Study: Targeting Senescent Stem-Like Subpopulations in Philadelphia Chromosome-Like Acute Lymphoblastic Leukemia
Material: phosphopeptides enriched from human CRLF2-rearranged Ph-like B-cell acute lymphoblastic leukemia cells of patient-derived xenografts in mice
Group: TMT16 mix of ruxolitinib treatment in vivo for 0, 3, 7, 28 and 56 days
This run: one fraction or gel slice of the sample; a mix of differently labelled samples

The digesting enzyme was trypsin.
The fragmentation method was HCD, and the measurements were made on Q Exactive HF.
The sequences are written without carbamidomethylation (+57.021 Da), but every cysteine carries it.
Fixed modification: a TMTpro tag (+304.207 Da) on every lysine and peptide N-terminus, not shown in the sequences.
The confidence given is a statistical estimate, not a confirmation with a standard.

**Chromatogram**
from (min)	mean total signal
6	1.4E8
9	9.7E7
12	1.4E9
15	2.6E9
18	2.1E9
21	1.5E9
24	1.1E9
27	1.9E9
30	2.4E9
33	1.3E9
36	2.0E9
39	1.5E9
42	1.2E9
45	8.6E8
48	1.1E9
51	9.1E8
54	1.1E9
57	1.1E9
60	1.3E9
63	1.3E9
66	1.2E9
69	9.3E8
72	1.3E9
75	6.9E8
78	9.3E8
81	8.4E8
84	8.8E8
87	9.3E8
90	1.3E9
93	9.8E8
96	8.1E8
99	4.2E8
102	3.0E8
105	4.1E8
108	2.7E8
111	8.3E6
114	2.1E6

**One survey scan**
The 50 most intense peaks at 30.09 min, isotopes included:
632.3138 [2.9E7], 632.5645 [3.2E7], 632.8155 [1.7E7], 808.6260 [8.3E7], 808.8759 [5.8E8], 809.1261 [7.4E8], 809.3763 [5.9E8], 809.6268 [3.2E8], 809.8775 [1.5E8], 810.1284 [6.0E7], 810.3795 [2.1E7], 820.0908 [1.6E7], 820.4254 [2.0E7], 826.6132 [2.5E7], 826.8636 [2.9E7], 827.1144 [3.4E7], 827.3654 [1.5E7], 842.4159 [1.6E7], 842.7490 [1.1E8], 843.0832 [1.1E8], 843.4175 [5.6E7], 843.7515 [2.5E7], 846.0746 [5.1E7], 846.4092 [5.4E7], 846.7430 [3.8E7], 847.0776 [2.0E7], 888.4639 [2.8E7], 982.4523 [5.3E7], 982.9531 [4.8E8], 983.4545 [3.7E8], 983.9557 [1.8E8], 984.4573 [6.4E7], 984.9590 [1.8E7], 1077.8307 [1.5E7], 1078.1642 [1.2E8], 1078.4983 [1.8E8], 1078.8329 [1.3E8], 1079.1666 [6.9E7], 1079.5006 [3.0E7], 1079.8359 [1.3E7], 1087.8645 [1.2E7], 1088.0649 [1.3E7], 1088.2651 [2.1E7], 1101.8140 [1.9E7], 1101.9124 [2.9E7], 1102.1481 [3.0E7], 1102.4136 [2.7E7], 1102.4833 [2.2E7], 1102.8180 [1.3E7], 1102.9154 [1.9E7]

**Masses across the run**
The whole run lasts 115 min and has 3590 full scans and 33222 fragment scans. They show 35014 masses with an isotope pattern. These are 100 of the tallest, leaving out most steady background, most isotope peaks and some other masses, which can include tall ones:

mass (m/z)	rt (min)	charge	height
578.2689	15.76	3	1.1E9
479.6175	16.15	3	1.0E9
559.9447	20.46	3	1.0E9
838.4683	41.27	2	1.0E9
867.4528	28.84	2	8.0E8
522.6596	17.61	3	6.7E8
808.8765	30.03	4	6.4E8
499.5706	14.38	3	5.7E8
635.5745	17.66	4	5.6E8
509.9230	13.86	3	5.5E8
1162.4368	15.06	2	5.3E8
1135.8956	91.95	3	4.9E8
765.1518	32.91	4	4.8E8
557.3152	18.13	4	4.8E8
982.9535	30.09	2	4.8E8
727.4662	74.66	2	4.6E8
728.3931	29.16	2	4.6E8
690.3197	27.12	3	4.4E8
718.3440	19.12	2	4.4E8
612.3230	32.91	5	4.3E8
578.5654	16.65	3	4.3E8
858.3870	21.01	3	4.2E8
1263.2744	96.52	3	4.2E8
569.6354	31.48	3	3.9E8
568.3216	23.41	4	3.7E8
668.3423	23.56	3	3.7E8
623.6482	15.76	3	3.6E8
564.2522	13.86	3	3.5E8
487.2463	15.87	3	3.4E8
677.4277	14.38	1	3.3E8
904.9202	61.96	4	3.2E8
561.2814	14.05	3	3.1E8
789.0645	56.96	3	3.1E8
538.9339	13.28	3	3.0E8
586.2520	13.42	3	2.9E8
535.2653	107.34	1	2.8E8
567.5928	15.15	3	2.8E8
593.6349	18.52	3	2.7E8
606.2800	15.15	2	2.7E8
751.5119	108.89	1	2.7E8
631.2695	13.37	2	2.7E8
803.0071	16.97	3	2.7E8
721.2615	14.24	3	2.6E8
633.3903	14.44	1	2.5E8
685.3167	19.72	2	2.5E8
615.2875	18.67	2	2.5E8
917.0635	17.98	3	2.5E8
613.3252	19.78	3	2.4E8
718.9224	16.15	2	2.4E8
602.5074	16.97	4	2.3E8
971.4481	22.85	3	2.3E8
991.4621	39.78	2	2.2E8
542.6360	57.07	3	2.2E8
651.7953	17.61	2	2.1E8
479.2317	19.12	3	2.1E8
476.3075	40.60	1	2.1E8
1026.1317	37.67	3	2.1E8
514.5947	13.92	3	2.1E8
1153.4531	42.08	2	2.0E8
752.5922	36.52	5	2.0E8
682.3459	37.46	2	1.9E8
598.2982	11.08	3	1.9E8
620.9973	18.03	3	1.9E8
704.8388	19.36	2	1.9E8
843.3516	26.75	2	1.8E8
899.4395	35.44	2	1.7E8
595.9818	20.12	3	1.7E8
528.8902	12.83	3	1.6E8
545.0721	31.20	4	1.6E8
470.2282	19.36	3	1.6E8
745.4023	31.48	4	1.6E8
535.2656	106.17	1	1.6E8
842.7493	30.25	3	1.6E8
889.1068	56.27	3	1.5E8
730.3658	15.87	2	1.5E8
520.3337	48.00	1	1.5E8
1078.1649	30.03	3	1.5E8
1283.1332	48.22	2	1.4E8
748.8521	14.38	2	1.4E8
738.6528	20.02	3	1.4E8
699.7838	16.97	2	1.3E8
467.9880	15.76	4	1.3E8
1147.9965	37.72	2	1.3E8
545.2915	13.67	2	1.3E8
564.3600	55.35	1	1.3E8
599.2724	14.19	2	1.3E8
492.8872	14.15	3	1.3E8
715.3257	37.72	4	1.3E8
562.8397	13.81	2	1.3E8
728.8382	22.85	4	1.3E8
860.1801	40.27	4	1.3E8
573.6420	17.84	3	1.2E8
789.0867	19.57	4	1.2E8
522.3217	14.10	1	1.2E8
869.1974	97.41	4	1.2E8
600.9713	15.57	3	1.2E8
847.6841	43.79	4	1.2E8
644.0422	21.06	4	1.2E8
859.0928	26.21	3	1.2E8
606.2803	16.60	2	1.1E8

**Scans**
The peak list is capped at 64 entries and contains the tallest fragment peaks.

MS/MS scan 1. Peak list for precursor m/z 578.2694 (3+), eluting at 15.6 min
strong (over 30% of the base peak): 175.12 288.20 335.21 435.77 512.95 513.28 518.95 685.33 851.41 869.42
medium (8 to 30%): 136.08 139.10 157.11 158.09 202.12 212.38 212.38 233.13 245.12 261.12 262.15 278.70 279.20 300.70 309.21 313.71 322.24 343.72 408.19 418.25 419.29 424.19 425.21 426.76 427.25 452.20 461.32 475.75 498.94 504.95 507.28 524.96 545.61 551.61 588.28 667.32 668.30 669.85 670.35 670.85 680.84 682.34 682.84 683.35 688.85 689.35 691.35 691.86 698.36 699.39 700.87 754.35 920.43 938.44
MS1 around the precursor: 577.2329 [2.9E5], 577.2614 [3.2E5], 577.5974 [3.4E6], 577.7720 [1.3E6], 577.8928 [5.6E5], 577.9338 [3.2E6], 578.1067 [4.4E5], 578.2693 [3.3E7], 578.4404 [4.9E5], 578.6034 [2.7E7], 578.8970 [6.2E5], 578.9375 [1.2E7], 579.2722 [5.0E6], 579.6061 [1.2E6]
Shortlist:
- RRS(ph)PS(ph)PYYSR [firm, 99%]
Assigned peaks: 136.08 is imm. Y; 157.11 is y1-H2O; 158.09 is y1-NH3; 175.12 is y1; 245.12 is y2-NH3; 262.15 is y2; 300.70 is b2-NH3^2; 309.21 is b2^2; 343.72 is b3-H3PO4^2; 408.19 is y3-NH3; 424.19 is PYY internal; 425.21 is y3; 461.32 is b1; 475.75 is b5-H3PO4^2; 545.61 is parent-H3PO4^3; 588.28 is y4; 667.32 is y5-H2O; 668.30 is y5-NH3; 685.33 is y5; 754.35 is y6-H3PO4; 851.41 is y7-H3PO4

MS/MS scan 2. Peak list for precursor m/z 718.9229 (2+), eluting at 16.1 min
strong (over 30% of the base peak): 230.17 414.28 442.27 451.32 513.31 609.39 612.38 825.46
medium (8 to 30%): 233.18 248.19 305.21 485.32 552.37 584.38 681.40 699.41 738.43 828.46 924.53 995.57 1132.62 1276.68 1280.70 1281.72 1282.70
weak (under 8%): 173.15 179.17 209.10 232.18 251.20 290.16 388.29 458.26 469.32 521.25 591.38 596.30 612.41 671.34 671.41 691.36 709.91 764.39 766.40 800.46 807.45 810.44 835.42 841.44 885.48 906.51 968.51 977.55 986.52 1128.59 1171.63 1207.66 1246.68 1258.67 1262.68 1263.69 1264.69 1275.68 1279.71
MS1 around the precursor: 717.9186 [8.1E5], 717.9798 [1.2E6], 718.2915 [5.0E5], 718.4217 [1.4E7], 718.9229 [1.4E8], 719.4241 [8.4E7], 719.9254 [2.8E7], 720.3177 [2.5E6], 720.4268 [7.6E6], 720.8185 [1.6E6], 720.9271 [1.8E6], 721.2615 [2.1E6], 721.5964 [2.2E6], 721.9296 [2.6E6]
Shortlist:
- HAVSEGTK [firm, 99%]
Assigned peaks: 305.21 is tag ion; 414.28 is a1; 442.27 is b1; 451.32 is y1; 485.32 is a2; 513.31 is b2; 552.37 is y2; 584.38 is a3; 591.38 is y3-H2O; 609.39 is y3; 612.38 is b3; 681.40 is b4-H2O; 699.41 is b4; 709.91 is parent-H2O^2; 738.43 is y4; 800.46 is a5; 807.45 is y5-H2O; 810.44 is b5-H2O; 825.46 is y5; 828.46 is b5; 885.48 is b6; 906.51 is y6-H2O; 924.53 is y6; 968.51 is b7-H2O; 977.55 is y7-H2O; 986.52 is b7; 995.57 is y7

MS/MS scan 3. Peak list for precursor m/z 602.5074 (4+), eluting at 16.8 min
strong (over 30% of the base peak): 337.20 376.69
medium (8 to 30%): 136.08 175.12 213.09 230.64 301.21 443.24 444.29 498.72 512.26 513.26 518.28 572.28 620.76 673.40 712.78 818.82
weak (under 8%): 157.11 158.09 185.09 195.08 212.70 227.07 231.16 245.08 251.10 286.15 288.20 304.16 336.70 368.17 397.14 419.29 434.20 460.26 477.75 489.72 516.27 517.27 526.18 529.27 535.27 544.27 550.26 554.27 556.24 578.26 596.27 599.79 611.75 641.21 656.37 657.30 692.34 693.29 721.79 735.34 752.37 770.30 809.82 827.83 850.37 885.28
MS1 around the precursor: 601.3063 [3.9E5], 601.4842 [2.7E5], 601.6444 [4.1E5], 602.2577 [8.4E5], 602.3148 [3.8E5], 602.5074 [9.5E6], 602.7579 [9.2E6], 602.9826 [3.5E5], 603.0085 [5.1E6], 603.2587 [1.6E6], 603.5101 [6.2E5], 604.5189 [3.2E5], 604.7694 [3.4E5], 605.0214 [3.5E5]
Shortlist:
- RPDPDS(ph)DEDEDYERER [firm, 99%]
Assigned peaks: 136.08 is imm. Y; 157.11 is y1-H2O; 158.09 is y1-NH3; 175.12 is y1; 185.09 is PD-CO internal; 213.09 is PD internal; 227.07 is DE-H2O internal; 230.64 is y3^2; 231.16 is b1^2; 245.08 is DE internal; 286.15 is y2-H2O; 304.16 is y2; 337.20 is b3^2; 368.17 is y5-NH3^2; 376.69 is y5^2; 434.20 is y6^2; 443.24 is b5^2; 460.26 is y3; 477.75 is b6-H3PO4^2; 489.72 is y7-H2O^2; 498.72 is y7^2; 535.27 is b7-H3PO4^2; 556.24 is y8^2; 572.28 is y4-NH3; 578.26 is YERE internal; 599.79 is b8-H3PO4^2; 611.75 is y9-H2O^2; 620.76 is y9^2; 656.37 is b3-NH3; 657.30 is b9-H3PO4^2; 673.40 is b3; 712.78 is y11-H3PO4^2; 735.34 is y5-NH3; 752.37 is y5; 770.30 is y12-H3PO4^2; 818.82 is y13-H3PO4^2; 850.37 is y6-NH3

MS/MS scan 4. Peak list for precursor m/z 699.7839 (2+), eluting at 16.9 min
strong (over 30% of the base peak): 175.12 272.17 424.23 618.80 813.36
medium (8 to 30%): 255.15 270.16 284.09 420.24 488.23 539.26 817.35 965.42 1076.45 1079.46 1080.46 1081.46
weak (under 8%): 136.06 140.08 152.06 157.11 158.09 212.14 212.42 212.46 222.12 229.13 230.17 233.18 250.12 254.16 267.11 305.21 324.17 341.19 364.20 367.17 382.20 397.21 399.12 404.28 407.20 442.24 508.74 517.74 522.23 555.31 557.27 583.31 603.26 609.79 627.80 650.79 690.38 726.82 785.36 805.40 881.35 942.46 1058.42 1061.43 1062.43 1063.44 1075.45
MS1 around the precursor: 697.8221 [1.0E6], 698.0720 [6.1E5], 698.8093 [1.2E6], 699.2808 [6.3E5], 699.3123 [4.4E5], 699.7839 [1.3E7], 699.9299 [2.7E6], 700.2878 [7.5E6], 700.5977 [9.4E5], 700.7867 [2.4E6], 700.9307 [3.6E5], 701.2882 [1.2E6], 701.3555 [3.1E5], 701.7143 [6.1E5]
Shortlist:
- DYDDM(ox)S(ph)PR [firm, 99%]
Assigned peaks: 157.11 is y1-H2O; 158.09 is y1-NH3; 175.12 is y1; 254.16 is y2-H2O; 255.15 is y2-NH3; 272.17 is y2; 305.21 is tag ion; 341.19 is y3-H3PO4; 420.24 is b1; 488.23 is y4-H3PO4; 555.31 is a2; 583.31 is b2; 603.26 is y5-H3PO4; 650.79 is parent-H3PO4^2; 785.36 is a4; 813.36 is b4; 881.35 is y7-H3PO4

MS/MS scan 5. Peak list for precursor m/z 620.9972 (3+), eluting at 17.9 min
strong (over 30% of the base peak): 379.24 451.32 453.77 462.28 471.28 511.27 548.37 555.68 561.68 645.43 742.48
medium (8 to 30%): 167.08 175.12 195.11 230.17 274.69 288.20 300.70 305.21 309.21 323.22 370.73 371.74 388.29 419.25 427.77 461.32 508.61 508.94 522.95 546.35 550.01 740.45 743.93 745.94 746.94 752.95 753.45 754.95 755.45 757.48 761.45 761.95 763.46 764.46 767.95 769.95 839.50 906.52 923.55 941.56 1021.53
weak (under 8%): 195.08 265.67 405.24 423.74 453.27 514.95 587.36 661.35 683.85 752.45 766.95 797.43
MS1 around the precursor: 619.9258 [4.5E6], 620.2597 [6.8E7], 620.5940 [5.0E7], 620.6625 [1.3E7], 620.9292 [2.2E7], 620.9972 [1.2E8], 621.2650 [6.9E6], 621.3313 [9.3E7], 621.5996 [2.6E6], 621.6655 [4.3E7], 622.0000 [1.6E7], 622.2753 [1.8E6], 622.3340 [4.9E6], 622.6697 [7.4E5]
Shortlist:
- RRAS(ph)PS(ph)PPPK [firm, 99%]
Assigned peaks: 195.11 is PP internal; 274.69 is y2^2; 300.70 is b2-NH3^2; 305.21 is tag ion; 309.21 is b2^2; 323.22 is y3^2; 371.74 is y4^2; 379.24 is b4-H3PO4^2; 427.77 is b5-H3PO4^2; 451.32 is y1; 461.32 is b1; 511.27 is b6-H3PO4^2; 548.37 is y2; 645.43 is y3; 742.48 is y4; 757.48 is b4-H3PO4; 1021.53 is b6-H3PO4

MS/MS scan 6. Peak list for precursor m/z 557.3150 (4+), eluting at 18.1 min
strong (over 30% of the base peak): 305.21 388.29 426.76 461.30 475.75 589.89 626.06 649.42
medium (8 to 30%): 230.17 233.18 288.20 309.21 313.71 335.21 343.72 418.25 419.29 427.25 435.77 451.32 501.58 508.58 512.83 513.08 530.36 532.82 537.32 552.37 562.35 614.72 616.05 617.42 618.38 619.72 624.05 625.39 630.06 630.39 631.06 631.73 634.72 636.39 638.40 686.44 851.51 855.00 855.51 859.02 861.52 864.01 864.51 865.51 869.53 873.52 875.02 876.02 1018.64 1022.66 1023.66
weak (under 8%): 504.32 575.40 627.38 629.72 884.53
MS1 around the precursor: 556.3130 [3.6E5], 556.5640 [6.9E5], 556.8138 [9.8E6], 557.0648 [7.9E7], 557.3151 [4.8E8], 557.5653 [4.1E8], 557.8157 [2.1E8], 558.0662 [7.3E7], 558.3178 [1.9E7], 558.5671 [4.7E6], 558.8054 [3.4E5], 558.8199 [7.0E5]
Shortlist:
- RRS(ph)PS(ph)PKPTK [firm, 99%]
Assigned peaks: 305.21 is tag ion; 309.21 is b2^2; 343.72 is b3-H3PO4^2; 451.32 is y1; 475.75 is b5-H3PO4^2; 532.82 is parent-H3PO4^4; 552.37 is y2; 589.89 is y5^2; 617.42 is b2; 649.42 is y3; 686.44 is b3-H3PO4

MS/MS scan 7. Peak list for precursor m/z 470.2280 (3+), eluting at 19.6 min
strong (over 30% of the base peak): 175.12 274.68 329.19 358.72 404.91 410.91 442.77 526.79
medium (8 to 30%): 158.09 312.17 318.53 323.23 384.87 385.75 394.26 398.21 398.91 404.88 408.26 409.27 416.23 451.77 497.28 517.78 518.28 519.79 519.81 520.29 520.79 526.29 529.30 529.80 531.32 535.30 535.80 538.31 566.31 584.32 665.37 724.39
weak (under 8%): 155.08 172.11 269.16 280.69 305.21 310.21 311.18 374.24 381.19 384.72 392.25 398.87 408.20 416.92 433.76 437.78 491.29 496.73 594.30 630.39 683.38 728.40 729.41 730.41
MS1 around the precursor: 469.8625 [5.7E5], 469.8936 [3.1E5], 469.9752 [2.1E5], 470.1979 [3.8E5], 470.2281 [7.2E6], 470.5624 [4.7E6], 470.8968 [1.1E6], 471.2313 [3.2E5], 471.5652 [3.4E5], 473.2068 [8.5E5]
Shortlist:
- SRVS(ph)VS(ph)PGR [firm, 99%]
Assigned peaks: 158.09 is y1-NH3; 175.12 is y1; 274.68 is b2^2; 305.21 is tag ion; 311.18 is y3-H2O; 312.17 is y3-NH3; 329.19 is y3; 358.72 is b4-H3PO4^2; 392.25 is b1; 398.21 is y4-H3PO4; 408.26 is b5-H3PO4^2; 497.28 is y5-H3PO4; 531.32 is b2-NH3; 630.39 is b3-NH3

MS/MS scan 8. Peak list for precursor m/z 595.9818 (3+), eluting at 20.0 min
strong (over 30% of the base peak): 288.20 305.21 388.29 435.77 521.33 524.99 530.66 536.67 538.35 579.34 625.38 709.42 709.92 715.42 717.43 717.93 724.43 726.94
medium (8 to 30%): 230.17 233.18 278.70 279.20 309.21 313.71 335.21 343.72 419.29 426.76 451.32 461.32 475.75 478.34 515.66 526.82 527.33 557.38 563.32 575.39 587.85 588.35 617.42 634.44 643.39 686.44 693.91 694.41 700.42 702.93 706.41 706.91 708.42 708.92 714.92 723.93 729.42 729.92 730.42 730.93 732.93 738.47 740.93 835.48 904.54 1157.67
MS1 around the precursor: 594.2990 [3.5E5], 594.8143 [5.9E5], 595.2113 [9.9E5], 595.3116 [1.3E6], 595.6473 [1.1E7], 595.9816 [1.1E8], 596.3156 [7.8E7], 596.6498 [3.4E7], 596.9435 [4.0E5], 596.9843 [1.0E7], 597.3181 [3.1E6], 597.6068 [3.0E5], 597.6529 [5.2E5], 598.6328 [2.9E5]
Shortlist:
- RRS(ph)PS(ph)LSSK [firm, 98%]
Assigned peaks: 305.21 is tag ion; 309.21 is b2^2; 343.72 is b3-H3PO4^2; 451.32 is y1; 461.32 is b1; 475.75 is b5-H3PO4^2; 538.35 is y2; 563.32 is parent-H3PO4^3; 617.42 is b2; 625.38 is y3; 686.44 is b3-H3PO4; 738.47 is y4; 904.54 is y6-H3PO4

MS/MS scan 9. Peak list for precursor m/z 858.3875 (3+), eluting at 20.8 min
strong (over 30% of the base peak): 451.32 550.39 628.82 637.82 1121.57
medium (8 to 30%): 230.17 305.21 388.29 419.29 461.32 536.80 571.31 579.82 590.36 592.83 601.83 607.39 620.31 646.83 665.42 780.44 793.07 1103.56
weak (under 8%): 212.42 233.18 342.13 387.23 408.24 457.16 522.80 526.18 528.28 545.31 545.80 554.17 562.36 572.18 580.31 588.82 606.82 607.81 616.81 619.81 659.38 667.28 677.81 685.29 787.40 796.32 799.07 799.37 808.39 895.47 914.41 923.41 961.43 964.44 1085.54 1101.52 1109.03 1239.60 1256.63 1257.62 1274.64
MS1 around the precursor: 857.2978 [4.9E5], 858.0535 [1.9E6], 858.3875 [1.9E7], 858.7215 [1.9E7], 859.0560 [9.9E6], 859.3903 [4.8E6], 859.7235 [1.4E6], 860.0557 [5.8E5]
Shortlist:
- RES(ph)RQES(ph)DPEDDDVK [firm, 99%]
Assigned peaks: 305.21 is tag ion; 342.13 is DPE internal; 408.24 is b4-H3PO4^2; 451.32 is y1; 457.16 is DPED internal; 461.32 is b1; 536.80 is b6-H3PO4^2; 550.39 is y2; 562.36 is a2; 572.18 is PEDDD internal; 590.36 is b2; 659.38 is b3-H3PO4; 665.42 is y3; 677.81 is b8-H3PO4^2; 780.44 is y4; 895.47 is y5; 1103.56 is y7-H2O; 1121.57 is y7

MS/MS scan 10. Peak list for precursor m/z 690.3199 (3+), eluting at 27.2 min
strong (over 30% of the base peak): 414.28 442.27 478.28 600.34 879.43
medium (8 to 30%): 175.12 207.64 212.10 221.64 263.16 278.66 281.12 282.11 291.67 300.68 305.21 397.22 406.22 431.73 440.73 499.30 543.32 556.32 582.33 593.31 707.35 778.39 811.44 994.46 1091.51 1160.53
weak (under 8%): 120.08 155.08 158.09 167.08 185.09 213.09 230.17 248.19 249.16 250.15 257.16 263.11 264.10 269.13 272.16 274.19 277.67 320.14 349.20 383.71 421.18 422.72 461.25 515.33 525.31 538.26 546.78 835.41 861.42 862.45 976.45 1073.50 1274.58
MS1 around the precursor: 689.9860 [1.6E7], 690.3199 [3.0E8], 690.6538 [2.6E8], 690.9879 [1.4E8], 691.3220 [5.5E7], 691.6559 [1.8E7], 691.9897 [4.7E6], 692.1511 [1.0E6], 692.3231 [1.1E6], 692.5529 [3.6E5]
Shortlist:
- HTGPNS(ph)PDTANDGFVR [firm, 99%]
Assigned peaks: 120.08 is imm. F; 155.08 is GP internal; 158.09 is y1-NH3; 175.12 is y1; 185.09 is PD-CO internal; 212.10 is PN internal; 213.09 is PD internal; 221.64 is b1^2; 257.16 is y2-NH3; 263.16 is b2-H2O^2; 269.13 is GPN internal; 272.16 is b2^2; 274.19 is y2; 291.67 is b3-H2O^2; 300.68 is b3^2; 305.21 is tag ion; 349.20 is b4^2; 397.22 is b5-H2O^2; 406.22 is b5^2; 414.28 is a1; 440.73 is b6-H3PO4^2; 442.27 is b1; 461.25 is y4-NH3; 478.28 is y4; 515.33 is a2; 525.31 is b2-H2O; 543.32 is b2; 546.78 is b8-H3PO4^2; 582.33 is b3-H2O; 593.31 is y5; 600.34 is b3; 707.35 is y6; 778.39 is y7; 811.44 is b5; 861.42 is y8-H2O; 879.43 is y8; 976.45 is y9-H2O; 994.46 is y9; 1073.50 is y10-H2O; 1091.51 is y10; 1160.53 is y11-H3PO4; 1274.58 is y12-H3PO4

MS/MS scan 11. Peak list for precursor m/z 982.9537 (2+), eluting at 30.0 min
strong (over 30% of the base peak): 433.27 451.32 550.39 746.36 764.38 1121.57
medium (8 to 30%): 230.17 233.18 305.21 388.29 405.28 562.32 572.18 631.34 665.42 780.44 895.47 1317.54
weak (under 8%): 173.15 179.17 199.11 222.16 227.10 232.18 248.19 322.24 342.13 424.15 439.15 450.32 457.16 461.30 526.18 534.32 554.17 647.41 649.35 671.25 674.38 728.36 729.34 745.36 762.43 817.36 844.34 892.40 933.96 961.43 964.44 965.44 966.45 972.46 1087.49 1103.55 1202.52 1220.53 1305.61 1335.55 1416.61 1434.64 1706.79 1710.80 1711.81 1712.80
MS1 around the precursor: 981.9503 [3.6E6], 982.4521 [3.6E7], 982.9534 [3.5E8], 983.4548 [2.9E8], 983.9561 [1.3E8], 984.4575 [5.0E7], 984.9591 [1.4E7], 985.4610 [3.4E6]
Against scan 9, the neutral mass is about 608.25 Da lighter. Shared peaks include that scan's y1, y2, y3, y4, y5 and y7.
Shortlist:
- QES(ph)DPEDDDVK [firm, 99%]
Assigned peaks: 199.11 is PE-CO internal; 227.10 is PE internal; 305.21 is tag ion; 342.13 is DPE internal; 405.28 is a1; 433.27 is b1; 451.32 is y1; 457.16 is DPED internal; 534.32 is a2; 550.39 is y2; 562.32 is b2; 572.18 is PEDDD internal; 631.34 is b3-H3PO4; 647.41 is y3-H2O; 665.42 is y3; 671.25 is PEDDDV internal; 746.36 is b4-H3PO4; 762.43 is y4-H2O; 780.44 is y4; 844.34 is b4; 895.47 is y5; 933.96 is parent-H3PO4^2; 972.46 is b6-H3PO4; 1087.49 is b7-H3PO4; 1103.55 is y7-H2O; 1121.57 is y7; 1202.52 is b8-H3PO4; 1305.61 is y9-H3PO4; 1317.54 is b9-H3PO4; 1416.61 is b10-H3PO4

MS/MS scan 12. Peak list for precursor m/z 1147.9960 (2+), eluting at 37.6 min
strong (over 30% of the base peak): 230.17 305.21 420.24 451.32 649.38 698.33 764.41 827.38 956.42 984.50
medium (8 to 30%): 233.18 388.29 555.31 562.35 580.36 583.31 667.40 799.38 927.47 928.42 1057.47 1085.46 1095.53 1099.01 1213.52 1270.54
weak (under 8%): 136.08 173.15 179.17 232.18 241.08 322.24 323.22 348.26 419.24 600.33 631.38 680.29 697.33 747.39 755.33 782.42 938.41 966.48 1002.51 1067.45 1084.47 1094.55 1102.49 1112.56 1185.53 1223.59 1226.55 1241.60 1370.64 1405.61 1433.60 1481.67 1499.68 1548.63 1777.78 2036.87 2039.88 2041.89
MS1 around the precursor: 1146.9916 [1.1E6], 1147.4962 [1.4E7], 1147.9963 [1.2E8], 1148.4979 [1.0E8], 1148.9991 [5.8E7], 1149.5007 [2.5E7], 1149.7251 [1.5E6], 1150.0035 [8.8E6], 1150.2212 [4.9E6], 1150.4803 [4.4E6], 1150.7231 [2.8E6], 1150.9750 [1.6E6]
Shortlist:
- DYDEEEQGYDS(ph)EK [firm, 99%]
Assigned peaks: 136.08 is imm. Y; 305.21 is tag ion; 420.24 is b1; 451.32 is y1; 555.31 is a2; 562.35 is y2-H2O; 580.36 is y2; 583.31 is b2; 649.38 is y3-H3PO4; 698.33 is b3; 764.41 is y4-H3PO4; 799.38 is a4; 827.38 is b4; 927.47 is y5-H3PO4; 928.42 is a5; 938.41 is b5-H2O; 956.42 is b5; 984.50 is y6-H3PO4; 1057.47 is a6; 1067.45 is b6-H2O; 1085.46 is b6; 1099.01 is parent-H3PO4^2; 1112.56 is y7-H3PO4; 1185.53 is a7; 1213.52 is b7; 1241.60 is y8-H3PO4; 1270.54 is b8; 1370.64 is y9-H3PO4; 1405.61 is a9; 1433.60 is b9; 1499.68 is y10-H3PO4; 1548.63 is b10; 1777.78 is y12-H3PO4

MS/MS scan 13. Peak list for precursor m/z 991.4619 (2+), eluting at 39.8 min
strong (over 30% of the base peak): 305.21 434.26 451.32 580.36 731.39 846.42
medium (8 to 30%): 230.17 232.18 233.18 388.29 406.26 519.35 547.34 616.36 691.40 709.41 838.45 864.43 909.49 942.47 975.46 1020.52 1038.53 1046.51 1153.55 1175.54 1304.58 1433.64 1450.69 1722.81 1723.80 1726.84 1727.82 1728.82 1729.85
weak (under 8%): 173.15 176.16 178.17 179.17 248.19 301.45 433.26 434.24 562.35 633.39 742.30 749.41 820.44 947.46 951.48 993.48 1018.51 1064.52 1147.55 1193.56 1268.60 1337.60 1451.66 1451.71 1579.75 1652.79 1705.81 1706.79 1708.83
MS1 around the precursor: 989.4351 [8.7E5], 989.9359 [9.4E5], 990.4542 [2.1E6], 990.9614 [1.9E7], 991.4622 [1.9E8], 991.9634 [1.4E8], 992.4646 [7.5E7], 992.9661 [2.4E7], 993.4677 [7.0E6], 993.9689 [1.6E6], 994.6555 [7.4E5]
Shortlist:
- EIS(ph)DDEAEEEK [firm, 99%]
Assigned peaks: 305.21 is tag ion; 406.26 is a1; 434.26 is b1; 451.32 is y1; 519.35 is a2; 547.34 is b2; 562.35 is y2-H2O; 580.36 is y2; 616.36 is b3-H3PO4; 691.40 is y3-H2O; 709.41 is y3; 731.39 is b4-H3PO4; 820.44 is y4-H2O; 838.45 is y4; 846.42 is b5-H3PO4; 909.49 is y5; 942.47 is parent-H3PO4^2; 975.46 is b6-H3PO4; 1020.52 is y6-H2O; 1038.53 is y6; 1153.55 is y7; 1175.54 is b8-H3PO4; 1304.58 is b9-H3PO4; 1337.60 is y9-H3PO4; 1450.69 is y10-H3PO4

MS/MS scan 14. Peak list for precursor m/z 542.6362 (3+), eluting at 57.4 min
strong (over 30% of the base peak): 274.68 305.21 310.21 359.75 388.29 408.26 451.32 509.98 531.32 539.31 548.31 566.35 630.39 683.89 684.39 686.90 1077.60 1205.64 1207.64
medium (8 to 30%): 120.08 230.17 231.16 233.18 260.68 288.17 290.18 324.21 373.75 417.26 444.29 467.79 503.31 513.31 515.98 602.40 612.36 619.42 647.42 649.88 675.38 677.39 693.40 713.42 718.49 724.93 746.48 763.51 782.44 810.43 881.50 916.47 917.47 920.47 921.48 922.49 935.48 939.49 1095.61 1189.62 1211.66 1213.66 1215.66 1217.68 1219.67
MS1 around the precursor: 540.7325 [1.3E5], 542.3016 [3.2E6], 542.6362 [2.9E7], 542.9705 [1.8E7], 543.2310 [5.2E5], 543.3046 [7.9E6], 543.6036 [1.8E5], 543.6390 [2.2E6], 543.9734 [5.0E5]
Shortlist:
- RSVVS(ph)FDK [firm, 99%]
Assigned peaks: 120.08 is imm. F; 231.16 is b1^2; 274.68 is b2^2; 305.21 is tag ion; 324.21 is b3^2; 373.75 is b4^2; 408.26 is b5-H3PO4^2; 451.32 is y1; 509.98 is parent-H3PO4^3; 531.32 is b2-NH3; 539.31 is b7-H3PO4^2; 566.35 is y2; 619.42 is a3; 630.39 is b3-NH3; 647.42 is b3; 713.42 is y3; 718.49 is a4; 746.48 is b4; 782.44 is y4-H3PO4; 881.50 is y5-H3PO4; 1077.60 is b7-H3PO4

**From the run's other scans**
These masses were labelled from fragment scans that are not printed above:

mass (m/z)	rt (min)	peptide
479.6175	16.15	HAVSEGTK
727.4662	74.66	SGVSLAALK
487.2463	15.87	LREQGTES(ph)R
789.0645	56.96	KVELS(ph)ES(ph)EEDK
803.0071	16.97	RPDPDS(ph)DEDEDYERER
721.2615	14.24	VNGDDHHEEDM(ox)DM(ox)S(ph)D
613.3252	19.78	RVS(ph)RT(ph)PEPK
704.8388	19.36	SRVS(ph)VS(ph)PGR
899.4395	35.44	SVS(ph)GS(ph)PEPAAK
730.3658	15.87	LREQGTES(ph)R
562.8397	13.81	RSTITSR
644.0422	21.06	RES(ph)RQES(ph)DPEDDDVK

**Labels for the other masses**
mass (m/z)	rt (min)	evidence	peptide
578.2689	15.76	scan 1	RRS(ph)PS(ph)PYYSR
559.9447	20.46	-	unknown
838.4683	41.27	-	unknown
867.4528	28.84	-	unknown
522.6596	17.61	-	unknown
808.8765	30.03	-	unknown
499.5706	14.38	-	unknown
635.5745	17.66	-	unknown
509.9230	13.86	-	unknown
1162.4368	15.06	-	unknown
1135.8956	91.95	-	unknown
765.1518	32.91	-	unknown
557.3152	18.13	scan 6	RRS(ph)PS(ph)PKPTK
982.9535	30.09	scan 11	QES(ph)DPEDDDVK
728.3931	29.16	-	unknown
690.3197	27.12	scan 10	HTGPNS(ph)PDTANDGFVR
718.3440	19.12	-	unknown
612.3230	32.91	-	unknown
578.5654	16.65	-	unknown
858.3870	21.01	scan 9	RES(ph)RQES(ph)DPEDDDVK
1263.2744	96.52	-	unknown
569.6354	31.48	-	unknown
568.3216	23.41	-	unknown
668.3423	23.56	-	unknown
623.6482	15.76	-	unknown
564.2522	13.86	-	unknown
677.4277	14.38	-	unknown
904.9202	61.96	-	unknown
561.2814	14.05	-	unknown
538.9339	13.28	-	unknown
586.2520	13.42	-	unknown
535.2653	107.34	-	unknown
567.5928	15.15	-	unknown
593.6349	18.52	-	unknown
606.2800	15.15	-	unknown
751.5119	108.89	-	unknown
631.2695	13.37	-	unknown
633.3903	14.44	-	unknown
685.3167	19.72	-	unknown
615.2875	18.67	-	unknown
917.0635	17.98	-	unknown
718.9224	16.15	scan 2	HAVSEGTK
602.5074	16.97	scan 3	RPDPDS(ph)DEDEDYERER
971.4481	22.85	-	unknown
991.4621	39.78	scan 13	EIS(ph)DDEAEEEK
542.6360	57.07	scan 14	RSVVS(ph)FDK
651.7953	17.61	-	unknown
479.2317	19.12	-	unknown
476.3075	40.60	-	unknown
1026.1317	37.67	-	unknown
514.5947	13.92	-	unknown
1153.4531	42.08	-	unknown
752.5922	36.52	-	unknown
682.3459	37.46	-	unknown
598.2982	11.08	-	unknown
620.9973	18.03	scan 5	RRAS(ph)PS(ph)PPPK
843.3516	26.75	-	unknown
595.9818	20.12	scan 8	RRS(ph)PS(ph)LSSK
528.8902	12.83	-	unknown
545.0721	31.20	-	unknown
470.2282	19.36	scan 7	SRVS(ph)VS(ph)PGR
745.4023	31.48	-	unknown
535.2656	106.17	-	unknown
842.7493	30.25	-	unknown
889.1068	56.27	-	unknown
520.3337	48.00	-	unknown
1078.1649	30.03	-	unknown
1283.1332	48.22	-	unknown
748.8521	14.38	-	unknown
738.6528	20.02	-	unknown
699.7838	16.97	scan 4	DYDDM(ox)S(ph)PR
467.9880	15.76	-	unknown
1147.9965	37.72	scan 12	DYDEEEQGYDS(ph)EK
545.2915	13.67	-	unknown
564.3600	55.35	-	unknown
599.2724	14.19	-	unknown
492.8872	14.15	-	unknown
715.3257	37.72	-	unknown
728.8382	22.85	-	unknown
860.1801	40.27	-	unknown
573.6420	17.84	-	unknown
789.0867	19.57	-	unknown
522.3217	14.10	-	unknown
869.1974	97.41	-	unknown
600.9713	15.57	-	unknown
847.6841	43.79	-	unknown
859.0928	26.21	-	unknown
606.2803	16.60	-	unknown